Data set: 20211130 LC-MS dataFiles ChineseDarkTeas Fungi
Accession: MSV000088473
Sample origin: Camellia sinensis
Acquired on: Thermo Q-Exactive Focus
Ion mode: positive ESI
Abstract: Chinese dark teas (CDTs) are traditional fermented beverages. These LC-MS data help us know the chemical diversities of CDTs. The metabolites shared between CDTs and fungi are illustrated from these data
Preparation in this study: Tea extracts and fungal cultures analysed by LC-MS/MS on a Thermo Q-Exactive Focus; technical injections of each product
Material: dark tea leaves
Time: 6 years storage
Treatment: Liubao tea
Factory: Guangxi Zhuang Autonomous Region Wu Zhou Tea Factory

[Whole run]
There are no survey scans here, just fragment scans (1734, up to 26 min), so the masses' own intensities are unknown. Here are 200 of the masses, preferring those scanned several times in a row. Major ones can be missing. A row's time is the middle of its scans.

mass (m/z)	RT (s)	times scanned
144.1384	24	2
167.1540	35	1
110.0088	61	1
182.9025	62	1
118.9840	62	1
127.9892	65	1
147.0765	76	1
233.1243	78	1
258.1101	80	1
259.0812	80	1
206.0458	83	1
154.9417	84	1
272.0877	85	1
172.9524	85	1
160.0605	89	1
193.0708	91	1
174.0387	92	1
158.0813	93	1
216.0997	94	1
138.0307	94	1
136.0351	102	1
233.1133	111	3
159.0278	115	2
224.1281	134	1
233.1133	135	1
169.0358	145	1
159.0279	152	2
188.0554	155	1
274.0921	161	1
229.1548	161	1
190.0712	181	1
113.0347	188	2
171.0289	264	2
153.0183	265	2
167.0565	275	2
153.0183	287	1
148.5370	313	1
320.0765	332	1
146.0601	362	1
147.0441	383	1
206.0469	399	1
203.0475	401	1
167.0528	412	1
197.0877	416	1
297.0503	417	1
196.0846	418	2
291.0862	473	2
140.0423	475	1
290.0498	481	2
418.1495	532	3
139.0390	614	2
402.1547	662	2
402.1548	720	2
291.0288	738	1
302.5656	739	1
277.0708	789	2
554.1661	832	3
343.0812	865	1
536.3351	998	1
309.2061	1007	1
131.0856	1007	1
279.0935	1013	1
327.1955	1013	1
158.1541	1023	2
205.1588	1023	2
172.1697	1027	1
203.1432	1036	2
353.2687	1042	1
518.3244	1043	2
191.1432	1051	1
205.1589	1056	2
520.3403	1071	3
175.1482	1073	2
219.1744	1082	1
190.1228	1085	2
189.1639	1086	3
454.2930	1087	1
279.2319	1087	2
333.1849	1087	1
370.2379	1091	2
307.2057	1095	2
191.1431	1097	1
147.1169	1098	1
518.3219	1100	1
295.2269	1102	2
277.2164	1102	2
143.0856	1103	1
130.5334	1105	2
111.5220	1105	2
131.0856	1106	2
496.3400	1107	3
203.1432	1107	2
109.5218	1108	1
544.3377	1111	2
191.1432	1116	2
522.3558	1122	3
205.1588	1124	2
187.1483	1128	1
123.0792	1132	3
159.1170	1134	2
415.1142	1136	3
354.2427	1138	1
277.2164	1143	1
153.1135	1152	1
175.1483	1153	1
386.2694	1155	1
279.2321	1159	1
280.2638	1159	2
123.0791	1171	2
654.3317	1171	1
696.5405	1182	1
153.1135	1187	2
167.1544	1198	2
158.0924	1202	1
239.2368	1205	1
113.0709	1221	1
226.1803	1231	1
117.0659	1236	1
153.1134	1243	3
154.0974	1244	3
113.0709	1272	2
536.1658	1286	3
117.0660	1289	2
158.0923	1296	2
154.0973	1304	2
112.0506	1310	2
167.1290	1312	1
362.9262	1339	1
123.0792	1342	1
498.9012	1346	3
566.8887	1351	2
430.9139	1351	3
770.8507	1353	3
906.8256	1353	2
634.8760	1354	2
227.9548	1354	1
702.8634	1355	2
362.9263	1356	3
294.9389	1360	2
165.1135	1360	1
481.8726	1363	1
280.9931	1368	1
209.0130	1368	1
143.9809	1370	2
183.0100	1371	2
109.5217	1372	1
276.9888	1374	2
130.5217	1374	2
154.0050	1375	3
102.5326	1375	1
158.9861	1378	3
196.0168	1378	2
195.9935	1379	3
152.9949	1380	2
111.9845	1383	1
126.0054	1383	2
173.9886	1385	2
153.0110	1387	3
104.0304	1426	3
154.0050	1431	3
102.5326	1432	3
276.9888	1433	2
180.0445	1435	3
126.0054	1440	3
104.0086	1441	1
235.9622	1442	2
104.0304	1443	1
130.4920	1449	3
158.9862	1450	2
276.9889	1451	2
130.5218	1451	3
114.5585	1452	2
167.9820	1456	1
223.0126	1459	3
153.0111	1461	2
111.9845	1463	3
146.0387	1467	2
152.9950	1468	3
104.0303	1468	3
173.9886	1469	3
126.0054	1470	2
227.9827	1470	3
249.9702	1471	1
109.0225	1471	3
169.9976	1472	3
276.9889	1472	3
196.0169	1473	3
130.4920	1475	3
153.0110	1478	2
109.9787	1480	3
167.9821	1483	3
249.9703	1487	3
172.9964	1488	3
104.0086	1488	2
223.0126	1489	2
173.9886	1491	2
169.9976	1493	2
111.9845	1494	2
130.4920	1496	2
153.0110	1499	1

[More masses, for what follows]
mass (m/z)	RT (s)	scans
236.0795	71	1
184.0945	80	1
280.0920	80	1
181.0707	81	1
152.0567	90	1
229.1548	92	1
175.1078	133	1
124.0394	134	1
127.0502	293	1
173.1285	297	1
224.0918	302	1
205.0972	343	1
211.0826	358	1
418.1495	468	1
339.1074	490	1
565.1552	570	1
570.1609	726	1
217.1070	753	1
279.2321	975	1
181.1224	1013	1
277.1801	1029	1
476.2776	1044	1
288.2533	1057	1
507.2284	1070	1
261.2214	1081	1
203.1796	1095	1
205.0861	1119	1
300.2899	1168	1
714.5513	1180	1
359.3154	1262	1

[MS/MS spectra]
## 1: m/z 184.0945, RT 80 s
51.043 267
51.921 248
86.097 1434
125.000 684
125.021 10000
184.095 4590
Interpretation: Losses from the precursor: C3H9N to 125.021. [M+Na]+ of C7H15NO3; best candidate, uncertain: Carnitine, C[N+](C)(C)CC(O)CC(=O)O. (p = 0.64).
Ranked candidates for C7H16NO3 [M+Na]+:
- 64% Carnitine, C[N+](C)(C)CC(O)CC(=O)O
- 36% not listed

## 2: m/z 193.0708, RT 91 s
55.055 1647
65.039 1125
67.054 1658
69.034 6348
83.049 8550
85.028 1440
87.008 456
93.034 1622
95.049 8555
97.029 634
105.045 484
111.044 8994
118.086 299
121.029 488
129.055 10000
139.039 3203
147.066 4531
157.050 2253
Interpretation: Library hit: Quinic acid; C7H12O6; [M+H]+; C(=O)(O)C1(O)CC(O)C(O)C(O)C1. (Organic oxygen compounds / Organooxygen compounds)

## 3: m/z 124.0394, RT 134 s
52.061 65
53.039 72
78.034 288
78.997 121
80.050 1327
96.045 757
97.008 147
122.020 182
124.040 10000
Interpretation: Putatively nicotinic acid (C6H5NO2, [M+H]+): O=C(O)c1cccnc1 The spectrum does not separate it from Isonicotinic acid (O=C(O)c1ccncc1). (Pyridines and derivatives)

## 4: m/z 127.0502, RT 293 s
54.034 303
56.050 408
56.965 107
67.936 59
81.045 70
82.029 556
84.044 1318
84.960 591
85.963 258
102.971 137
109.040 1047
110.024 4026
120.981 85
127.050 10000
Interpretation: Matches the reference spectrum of Thymine. Formula C5H6N2O2, ion [M+H]+, structure Cc1cnc(O)nc1O. Class: Diazines.

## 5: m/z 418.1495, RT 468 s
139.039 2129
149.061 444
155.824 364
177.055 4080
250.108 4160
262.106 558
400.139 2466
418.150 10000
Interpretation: Fragments: 400.139 C21H22NO7+, 250.108 C13H16NO4+, 177.055 C10H9O3+, 139.039 C7H7O3+. CCN1C(=O)CCC1c1c(O)cc(O)c2c1OC(c1cc(O)c(O)c(O)c1)C(O)C2 or a close isomer (C21H23NO8, [M+H]+). (p = 0.96). Class: Flavonoids.
Ranked candidates for C21H23NO8 [M+H]+:
- 23% CCN1C(=O)CCC1c1c(O)cc(O)c2c1OC(c1cc(O)c(O)c(O)c1)C(O)C2
- 77% not listed

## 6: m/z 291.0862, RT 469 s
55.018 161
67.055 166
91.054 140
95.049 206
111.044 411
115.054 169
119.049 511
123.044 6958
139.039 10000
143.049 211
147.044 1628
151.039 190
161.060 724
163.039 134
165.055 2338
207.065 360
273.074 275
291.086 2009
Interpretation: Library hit: epicatechin; C15H14O6; [M+H]+; Oc1cc(O)c2c(c1)OC(c1ccc(O)c(O)c1)C(O)C2. Ambiguous: 3`,4,4`,5,7-Pentahydroxyflavan (Oc1cc(O)c2c(c1)OC(c1ccc(O)c(O)c1)CC2O) fits too. Belongs to Phenylpropanoids and polyketides > Flavonoids.

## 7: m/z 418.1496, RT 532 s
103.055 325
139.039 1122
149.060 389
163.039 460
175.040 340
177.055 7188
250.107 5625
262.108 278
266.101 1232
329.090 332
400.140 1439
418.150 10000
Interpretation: Level 3: C21H23NO8 | [M+H]+ | N-ethyl-2-pyrrolidinone substituted flavan-3-ols (three hydroxy groups on B-ring) or isomer | CCN1C(=O)CCC1c1c(O)cc(O)c2c1OC(c1cc(O)c(O)c(O)c1)C(O)C2. (Flavonoids)

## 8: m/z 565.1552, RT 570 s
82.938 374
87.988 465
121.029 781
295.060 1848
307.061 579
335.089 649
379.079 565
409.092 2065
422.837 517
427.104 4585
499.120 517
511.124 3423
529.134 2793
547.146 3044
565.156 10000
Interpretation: Formula C26H28O14, ion [M+H]+. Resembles Isoschaftoside (O=c1cc(-c2ccc(O)cc2)oc2c(C3OC(CO)C(O)C(O)C3O)c(O)c(C3OCC(O)C(O)C3O)c(O)c12) but not peak for peak; possibly an isomer. Alternative with the same formula: Schaftoside (O=c1cc(-c2ccc(O)cc2)oc2c(C3OCC(O)C(O)C3O)c(O)c(C3OC(CO)C(O)C(O)C3O)c(O)c12). (Phenylpropanoids and polyketides > Flavonoids)

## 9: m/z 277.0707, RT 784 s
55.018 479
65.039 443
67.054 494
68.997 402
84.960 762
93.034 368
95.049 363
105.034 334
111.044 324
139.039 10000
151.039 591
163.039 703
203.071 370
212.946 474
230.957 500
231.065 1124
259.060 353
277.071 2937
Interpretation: [M+H]+ of teadenol A (C14H12O6); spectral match. C=C1C=C(C(=O)O)OC2Cc3c(O)cc(O)cc3OC12. Class: Benzopyrans.

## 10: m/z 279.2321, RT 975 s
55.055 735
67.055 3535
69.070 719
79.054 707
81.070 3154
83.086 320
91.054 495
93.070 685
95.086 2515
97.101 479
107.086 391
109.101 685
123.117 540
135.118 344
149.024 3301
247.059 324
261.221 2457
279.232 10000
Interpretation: Losses from the precursor: H2O to 261.221. Assigned ions: 95.086 C7H11+, 81.070 C6H9+, 79.054 C6H7+, 69.070 C5H9+, 67.055 C5H7+, 55.055 C4H7+. Tentatively the lipid FA 18:2;O (C18H32O3, [M+H-H2O]+). (p = 0.54)

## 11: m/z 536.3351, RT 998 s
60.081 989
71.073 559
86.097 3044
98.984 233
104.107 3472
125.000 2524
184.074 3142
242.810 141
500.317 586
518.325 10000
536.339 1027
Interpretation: Losses from the precursor: H2O to 518.325. Tentatively the lipid LPC 18:2;O (C26H50NO8P, [M+H]+). (p = 0.91)

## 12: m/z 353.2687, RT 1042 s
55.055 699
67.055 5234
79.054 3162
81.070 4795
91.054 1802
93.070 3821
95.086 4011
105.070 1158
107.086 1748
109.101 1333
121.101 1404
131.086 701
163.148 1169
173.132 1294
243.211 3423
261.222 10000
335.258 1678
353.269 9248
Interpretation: Losses from the precursor: H2O to 335.258. Tentatively the lipid MG 18:3 (C21H36O4, [M+H]+). (p = 0.50)

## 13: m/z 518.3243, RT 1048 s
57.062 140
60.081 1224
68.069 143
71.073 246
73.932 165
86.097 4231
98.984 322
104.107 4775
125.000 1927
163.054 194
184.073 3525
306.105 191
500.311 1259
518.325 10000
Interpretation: Fragments: 184.073 C5H15NO4P+, 104.107 C5H14NO+, 86.097 C5H12N+. lysophosphatidylcholine; LPC 18:3; C26H48NO7P; [M+H]+.

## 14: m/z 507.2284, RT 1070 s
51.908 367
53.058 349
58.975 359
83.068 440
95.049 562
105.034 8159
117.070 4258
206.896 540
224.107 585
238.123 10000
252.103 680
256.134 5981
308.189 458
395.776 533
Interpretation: Fragments: 256.134 C16H18NO2+, 238.123 C16H16NO+, 117.070 C9H9+, 105.034 C7H5O+. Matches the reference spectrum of Asperphenamate. Formula C32H30N2O4, ion [M+H]+, structure O=C(NC(COC(=O)C(Cc1ccccc1)NC(=O)c1ccccc1)Cc1ccccc1)c1ccccc1. Class: Organic acids and derivatives / Carboxylic acids and derivatives.

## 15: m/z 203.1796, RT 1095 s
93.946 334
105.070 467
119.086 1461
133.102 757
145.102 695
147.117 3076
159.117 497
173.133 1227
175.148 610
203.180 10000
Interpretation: Losses from the precursor: C2H4 to 175.148, C4H8 to 147.117. Fragment formulas: 175.148 C13H19+, 173.133 C13H17+, 147.117 C11H15+, 145.102 C11H13+, 133.102 C10H13+, 119.086 C9H11+. [M+H-H2O]+ of C15H24O; best candidate, uncertain: 2,6-di-tert-butyl-4-methylphenol, Cc1cc(C(C)(C)C)c(O)c(C(C)(C)C)c1. (p = 0.56).
Ranked candidates for C15H24O [M+H-H2O]+:
- 56% 2,6-di-tert-butyl-4-methylphenol, Cc1cc(C(C)(C)C)c(O)c(C(C)(C)C)c1
- 44% not listed

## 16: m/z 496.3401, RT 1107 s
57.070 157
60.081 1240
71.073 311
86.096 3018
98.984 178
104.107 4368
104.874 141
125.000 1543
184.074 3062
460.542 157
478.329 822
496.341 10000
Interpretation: Lipid: LPC 16:0 (C24H50NO7P, [M+H]+).

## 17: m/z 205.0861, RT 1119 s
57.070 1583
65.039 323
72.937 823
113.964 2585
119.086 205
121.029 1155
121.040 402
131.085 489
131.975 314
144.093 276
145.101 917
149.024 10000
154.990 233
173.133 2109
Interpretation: Losses from the precursor: C4H8 to 149.024. Assigned product ions: 149.024 C8H5O3+, 131.085 C10H11+, 121.029 C7H5O2+, 57.070 C4H9+. Likely Monobutyl phthalate, CCCCOC(=O)c1ccccc1C(=O)O (C12H14O4, [M+H-H2O]+). (p = 0.71). Class: Benzene and substituted derivatives.
Ranked candidates for C12H14O4 [M+H-H2O]+:
- 71% Monobutyl phthalate, CCCCOC(=O)c1ccccc1C(=O)O
- 29% not listed

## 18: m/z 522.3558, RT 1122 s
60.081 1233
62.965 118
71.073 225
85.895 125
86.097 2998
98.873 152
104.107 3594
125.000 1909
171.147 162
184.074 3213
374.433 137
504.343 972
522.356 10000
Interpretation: Peaks explained: 184.074 C5H15NO4P+, 104.107 C5H14NO+, 86.097 C5H12N+. Fragments are those of a lysophosphatidylcholine. Mass fits LPC 18:1, C26H52NO7P, as [M+H]+. The chain is known only by its carbons and double bonds.

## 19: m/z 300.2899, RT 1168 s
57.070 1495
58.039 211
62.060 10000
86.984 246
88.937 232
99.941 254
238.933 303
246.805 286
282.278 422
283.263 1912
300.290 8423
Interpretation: N-acylethanolamine; NAE 16:0; C18H37NO2; [M+H]+.

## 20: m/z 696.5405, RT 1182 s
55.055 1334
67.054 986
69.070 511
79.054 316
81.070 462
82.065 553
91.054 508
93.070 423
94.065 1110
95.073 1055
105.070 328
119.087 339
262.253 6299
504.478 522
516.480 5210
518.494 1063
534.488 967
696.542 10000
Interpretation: Losses from the precursor: C6H10O5 to 534.488. Assigned ions: 516.480 C34H62NO2+, 262.253 C18H32N+. Tentatively the lipid HexCer 34:3;O2 (C40H73NO8, [M+H]+). (p = 0.55)

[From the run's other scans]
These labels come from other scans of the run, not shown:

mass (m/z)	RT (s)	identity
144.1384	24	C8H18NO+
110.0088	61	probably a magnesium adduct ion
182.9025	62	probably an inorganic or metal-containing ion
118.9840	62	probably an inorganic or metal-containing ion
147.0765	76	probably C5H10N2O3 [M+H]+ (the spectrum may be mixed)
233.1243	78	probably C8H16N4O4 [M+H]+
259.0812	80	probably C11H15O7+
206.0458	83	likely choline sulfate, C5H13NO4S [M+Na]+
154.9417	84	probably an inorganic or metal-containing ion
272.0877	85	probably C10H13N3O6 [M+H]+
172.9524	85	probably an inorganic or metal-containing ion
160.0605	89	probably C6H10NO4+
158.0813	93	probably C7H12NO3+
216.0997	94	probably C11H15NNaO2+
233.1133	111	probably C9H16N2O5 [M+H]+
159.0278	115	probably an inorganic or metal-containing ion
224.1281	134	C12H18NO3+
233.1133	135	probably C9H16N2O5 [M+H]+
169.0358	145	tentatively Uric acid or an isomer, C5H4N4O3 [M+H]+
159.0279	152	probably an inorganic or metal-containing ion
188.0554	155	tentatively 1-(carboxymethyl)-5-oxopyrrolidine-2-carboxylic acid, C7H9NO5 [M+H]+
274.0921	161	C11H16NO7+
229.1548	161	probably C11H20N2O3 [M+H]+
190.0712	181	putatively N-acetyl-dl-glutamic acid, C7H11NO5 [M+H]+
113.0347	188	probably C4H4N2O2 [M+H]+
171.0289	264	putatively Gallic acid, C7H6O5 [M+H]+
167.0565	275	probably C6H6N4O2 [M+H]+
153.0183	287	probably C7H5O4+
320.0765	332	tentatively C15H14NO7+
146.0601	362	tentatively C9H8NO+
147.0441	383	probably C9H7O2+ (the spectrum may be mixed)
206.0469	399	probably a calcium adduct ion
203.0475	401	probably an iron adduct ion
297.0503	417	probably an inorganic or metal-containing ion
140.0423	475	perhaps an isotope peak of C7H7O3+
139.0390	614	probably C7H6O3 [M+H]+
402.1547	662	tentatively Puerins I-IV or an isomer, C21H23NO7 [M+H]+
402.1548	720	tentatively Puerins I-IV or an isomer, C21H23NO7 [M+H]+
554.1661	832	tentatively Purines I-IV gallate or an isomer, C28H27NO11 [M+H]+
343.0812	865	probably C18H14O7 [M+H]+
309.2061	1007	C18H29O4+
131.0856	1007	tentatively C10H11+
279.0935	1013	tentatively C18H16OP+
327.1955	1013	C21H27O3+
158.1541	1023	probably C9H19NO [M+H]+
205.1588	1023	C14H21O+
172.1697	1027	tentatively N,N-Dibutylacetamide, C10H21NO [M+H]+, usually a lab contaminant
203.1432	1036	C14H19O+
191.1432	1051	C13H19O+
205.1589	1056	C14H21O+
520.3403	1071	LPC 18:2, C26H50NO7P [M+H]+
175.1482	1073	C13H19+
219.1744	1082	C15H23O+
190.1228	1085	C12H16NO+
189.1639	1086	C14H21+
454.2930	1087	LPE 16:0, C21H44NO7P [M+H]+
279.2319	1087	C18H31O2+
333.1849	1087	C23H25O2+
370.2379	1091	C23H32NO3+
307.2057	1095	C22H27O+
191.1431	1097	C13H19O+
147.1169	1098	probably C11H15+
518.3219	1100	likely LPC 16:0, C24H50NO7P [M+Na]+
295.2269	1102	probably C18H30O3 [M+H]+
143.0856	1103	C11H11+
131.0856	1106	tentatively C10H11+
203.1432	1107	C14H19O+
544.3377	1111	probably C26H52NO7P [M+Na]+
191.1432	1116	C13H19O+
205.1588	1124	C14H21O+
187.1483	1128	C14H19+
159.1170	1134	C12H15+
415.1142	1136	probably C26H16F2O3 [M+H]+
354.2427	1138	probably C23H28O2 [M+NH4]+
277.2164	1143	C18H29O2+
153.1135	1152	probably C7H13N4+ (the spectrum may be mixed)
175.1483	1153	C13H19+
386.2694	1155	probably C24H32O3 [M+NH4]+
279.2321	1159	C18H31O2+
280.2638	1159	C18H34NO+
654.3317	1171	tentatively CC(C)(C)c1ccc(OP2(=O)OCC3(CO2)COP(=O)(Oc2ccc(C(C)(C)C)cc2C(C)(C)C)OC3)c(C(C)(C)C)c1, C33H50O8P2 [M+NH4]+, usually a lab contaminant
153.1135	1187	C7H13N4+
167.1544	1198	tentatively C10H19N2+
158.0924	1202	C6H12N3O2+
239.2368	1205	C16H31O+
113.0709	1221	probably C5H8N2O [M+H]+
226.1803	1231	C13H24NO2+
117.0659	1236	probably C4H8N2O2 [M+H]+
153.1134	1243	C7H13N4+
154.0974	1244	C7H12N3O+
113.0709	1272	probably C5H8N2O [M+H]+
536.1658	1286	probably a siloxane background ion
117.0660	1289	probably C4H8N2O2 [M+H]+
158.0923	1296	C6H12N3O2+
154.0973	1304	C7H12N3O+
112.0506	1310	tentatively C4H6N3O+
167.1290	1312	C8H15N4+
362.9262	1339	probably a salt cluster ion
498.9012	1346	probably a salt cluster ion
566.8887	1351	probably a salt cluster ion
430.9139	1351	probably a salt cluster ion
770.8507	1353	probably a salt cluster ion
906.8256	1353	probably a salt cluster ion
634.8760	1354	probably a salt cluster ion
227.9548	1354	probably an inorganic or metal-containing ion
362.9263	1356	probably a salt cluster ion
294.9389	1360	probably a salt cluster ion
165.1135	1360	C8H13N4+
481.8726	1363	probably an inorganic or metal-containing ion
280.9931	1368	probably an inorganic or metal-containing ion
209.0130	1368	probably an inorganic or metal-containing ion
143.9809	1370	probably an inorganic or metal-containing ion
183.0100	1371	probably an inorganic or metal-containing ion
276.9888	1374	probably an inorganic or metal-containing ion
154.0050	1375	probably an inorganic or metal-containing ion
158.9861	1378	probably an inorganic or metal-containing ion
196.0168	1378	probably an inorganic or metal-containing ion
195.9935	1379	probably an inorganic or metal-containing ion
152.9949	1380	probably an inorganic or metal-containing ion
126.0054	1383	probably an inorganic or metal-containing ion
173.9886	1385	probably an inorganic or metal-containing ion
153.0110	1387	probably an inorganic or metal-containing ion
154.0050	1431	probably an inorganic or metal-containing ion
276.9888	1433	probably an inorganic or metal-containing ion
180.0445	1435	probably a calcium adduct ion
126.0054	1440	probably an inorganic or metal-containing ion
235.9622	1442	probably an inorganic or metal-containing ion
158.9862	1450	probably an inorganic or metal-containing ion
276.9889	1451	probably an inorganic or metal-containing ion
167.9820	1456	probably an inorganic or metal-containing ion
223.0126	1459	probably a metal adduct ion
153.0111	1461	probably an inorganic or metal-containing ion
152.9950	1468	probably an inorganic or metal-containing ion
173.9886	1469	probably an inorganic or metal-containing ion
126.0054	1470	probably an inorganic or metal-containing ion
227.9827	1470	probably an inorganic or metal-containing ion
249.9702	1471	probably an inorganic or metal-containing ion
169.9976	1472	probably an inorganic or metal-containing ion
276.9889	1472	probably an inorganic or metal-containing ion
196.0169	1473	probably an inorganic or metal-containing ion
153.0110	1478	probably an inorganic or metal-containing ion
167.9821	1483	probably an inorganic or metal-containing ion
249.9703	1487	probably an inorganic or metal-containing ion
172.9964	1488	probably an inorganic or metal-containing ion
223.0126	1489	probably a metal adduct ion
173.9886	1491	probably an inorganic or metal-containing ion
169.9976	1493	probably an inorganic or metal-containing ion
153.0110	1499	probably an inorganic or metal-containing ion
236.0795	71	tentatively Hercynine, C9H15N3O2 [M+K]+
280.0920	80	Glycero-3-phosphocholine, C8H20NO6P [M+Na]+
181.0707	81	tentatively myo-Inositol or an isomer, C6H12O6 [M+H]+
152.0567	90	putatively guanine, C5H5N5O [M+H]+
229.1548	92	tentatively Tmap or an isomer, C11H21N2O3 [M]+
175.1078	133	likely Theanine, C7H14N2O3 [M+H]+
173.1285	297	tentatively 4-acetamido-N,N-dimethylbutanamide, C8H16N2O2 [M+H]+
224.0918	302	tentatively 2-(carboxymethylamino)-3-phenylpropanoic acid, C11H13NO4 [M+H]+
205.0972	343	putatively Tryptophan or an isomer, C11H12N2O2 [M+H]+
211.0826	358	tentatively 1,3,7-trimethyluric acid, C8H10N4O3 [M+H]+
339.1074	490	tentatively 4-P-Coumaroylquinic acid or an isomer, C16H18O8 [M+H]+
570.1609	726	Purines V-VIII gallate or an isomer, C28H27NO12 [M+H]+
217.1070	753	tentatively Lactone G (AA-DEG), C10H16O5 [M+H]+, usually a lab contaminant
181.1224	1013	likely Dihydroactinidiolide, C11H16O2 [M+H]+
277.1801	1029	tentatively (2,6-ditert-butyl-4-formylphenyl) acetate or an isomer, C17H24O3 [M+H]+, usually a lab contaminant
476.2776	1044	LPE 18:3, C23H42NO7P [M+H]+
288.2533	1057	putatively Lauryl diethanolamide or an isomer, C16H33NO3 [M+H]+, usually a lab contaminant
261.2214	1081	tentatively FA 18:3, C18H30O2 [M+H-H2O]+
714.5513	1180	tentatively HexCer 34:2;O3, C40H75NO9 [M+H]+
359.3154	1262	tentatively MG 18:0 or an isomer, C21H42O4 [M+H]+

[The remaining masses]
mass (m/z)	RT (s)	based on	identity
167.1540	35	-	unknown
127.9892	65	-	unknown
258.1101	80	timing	probably [M+H]+ of the molecule that gives 280.0920 (Glycero-3-phosphocholine)
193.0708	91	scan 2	putatively Quinic acid, C7H12O6 [M+H]+
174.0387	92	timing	probably [M+Na]+ of the molecule that gives 152.0567 (putatively guanine)
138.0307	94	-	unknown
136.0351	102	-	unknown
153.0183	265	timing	probably [M+H-H2O]+ of the molecule that gives 171.0289 (putatively Gallic acid)
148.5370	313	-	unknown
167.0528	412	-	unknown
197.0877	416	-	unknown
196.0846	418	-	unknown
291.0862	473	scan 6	putatively epicatechin or an isomer, C15H14O6 [M+H]+
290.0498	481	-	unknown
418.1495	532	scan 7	tentatively N-ethyl-2-pyrrolidinone substituted flavan-3-ols (three hydroxy groups on B-ring) or an isomer, C21H23NO8 [M+H]+
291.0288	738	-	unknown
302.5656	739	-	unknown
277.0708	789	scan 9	putatively teadenol A, C14H12O6 [M+H]+
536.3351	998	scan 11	tentatively LPC 18:2;O, C26H50NO8P [M+H]+
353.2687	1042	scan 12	tentatively MG 18:3, C21H36O4 [M+H]+
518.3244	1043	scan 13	LPC 18:3, C26H48NO7P [M+H]+
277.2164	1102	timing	probably [M+H-H2O]+ of the molecule that gives 295.2269 (C18H30O3)
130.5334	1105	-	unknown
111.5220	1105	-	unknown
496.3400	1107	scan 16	LPC 16:0, C24H50NO7P [M+H]+
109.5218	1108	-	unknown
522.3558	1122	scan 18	LPC 18:1, C26H52NO7P [M+H]+
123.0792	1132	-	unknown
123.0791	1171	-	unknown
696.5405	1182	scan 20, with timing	tentatively HexCer 34:3;O2, C40H73NO8 [M+H]+, though it may just be [M+H-H2O]+ of the molecule that gives 714.5513 (tentatively HexCer 34:2;O3)
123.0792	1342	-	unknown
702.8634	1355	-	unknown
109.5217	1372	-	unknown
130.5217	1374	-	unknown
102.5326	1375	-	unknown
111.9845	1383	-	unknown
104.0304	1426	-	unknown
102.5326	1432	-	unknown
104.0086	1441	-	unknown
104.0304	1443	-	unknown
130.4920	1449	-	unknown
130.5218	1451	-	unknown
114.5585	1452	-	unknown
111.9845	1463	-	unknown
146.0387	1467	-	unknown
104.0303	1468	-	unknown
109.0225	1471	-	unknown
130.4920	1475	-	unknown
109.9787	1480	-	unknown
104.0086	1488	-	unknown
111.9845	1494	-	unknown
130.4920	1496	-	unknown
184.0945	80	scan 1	tentatively Carnitine, C7H15NO3 [M+Na]+
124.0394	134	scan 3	putatively nicotinic acid or an isomer, C6H5NO2 [M+H]+
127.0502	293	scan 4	putatively Thymine, C5H6N2O2 [M+H]+
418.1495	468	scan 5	CCN1C(=O)CCC1c1c(O)cc(O)c2c1OC(c1cc(O)c(O)c(O)c1)C(O)C2 or an isomer, C21H23NO8 [M+H]+
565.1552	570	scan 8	tentatively Isoschaftoside or an isomer, C26H28O14 [M+H]+
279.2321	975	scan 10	tentatively FA 18:2;O, C18H32O3 [M+H-H2O]+
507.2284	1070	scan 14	putatively Asperphenamate, C32H30N2O4 [M+H]+
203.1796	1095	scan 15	tentatively 2,6-di-tert-butyl-4-methylphenol, C15H24O [M+H-H2O]+, usually a lab contaminant
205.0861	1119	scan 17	likely Monobutyl phthalate, C12H14O4 [M+H-H2O]+, usually a lab contaminant
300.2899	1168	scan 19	NAE 16:0, C18H37NO2 [M+H]+

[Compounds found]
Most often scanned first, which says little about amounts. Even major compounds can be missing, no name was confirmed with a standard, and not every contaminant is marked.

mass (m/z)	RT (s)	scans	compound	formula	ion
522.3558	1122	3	LPC 18:1	C26H52NO7P	[M+H]+
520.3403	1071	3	LPC 18:2	C26H50NO7P	[M+H]+
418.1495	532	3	tentatively N-ethyl-2-pyrrolidinone substituted flavan-3-ols (three hydroxy groups on B-ring) or an isomer	C21H23NO8	[M+H]+
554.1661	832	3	tentatively Purines I-IV gallate or an isomer	C28H27NO11	[M+H]+
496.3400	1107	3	LPC 16:0	C24H50NO7P	[M+H]+
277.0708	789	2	putatively teadenol A	C14H12O6	[M+H]+
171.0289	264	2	putatively Gallic acid	C7H6O5	[M+H]+
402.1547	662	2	tentatively Puerins I-IV or an isomer	C21H23NO7	[M+H]+
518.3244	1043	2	LPC 18:3	C26H48NO7P	[M+H]+
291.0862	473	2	putatively epicatechin or an isomer	C15H14O6	[M+H]+
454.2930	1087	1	LPE 16:0	C21H44NO7P	[M+H]+
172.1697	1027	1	tentatively N,N-Dibutylacetamide, usually a lab contaminant	C10H21NO	[M+H]+
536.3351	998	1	tentatively LPC 18:2;O	C26H50NO8P	[M+H]+
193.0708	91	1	putatively Quinic acid	C7H12O6	[M+H]+
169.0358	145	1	tentatively Uric acid or an isomer	C5H4N4O3	[M+H]+
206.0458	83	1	likely choline sulfate	C5H13NO4S	[M+Na]+
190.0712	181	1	putatively N-acetyl-dl-glutamic acid	C7H11NO5	[M+H]+
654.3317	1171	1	tentatively CC(C)(C)c1ccc(OP2(=O)OCC3(CO2)COP(=O)(Oc2ccc(C(C)(C)C)cc2C(C)(C)C)OC3)c(C(C)(C)C)c1, usually a lab contaminant	C33H50O8P2	[M+NH4]+
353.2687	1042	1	tentatively MG 18:3	C21H36O4	[M+H]+
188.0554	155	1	tentatively 1-(carboxymethyl)-5-oxopyrrolidine-2-carboxylic acid	C7H9NO5	[M+H]+
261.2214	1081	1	tentatively FA 18:3	C18H30O2	[M+H-H2O]+
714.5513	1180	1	tentatively HexCer 34:2;O3	C40H75NO9	[M+H]+
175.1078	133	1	likely Theanine	C7H14N2O3	[M+H]+
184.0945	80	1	tentatively Carnitine	C7H15NO3	[M+Na]+
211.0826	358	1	tentatively 1,3,7-trimethyluric acid	C8H10N4O3	[M+H]+
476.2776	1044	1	LPE 18:3	C23H42NO7P	[M+H]+
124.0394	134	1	putatively nicotinic acid or an isomer	C6H5NO2	[M+H]+
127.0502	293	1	putatively Thymine	C5H6N2O2	[M+H]+
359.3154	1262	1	tentatively MG 18:0 or an isomer	C21H42O4	[M+H]+
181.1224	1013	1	likely Dihydroactinidiolide	C11H16O2	[M+H]+
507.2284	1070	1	putatively Asperphenamate	C32H30N2O4	[M+H]+
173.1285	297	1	tentatively 4-acetamido-N,N-dimethylbutanamide	C8H16N2O2	[M+H]+
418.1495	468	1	CCN1C(=O)CCC1c1c(O)cc(O)c2c1OC(c1cc(O)c(O)c(O)c1)C(O)C2 or an isomer	C21H23NO8	[M+H]+
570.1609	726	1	Purines V-VIII gallate or an isomer	C28H27NO12	[M+H]+
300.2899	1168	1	NAE 16:0	C18H37NO2	[M+H]+
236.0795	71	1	tentatively Hercynine	C9H15N3O2	[M+K]+
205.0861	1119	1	likely Monobutyl phthalate, usually a lab contaminant	C12H14O4	[M+H-H2O]+
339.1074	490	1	tentatively 4-P-Coumaroylquinic acid or an isomer	C16H18O8	[M+H]+
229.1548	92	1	tentatively Tmap or an isomer	C11H21N2O3	[M]+
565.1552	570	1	tentatively Isoschaftoside or an isomer	C26H28O14	[M+H]+
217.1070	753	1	tentatively Lactone G (AA-DEG), usually a lab contaminant	C10H16O5	[M+H]+
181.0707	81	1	tentatively myo-Inositol or an isomer	C6H12O6	[M+H]+
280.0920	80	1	Glycero-3-phosphocholine	C8H20NO6P	[M+Na]+
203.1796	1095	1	tentatively 2,6-di-tert-butyl-4-methylphenol, usually a lab contaminant	C15H24O	[M+H-H2O]+
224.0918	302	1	tentatively 2-(carboxymethylamino)-3-phenylpropanoic acid	C11H13NO4	[M+H]+
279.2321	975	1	tentatively FA 18:2;O	C18H32O3	[M+H-H2O]+
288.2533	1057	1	putatively Lauryl diethanolamide or an isomer, usually a lab contaminant	C16H33NO3	[M+H]+
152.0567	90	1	putatively guanine	C5H5N5O	[M+H]+
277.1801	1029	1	tentatively (2,6-ditert-butyl-4-formylphenyl) acetate or an isomer, usually a lab contaminant	C17H24O3	[M+H]+
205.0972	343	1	putatively Tryptophan or an isomer	C11H12N2O2	[M+H]+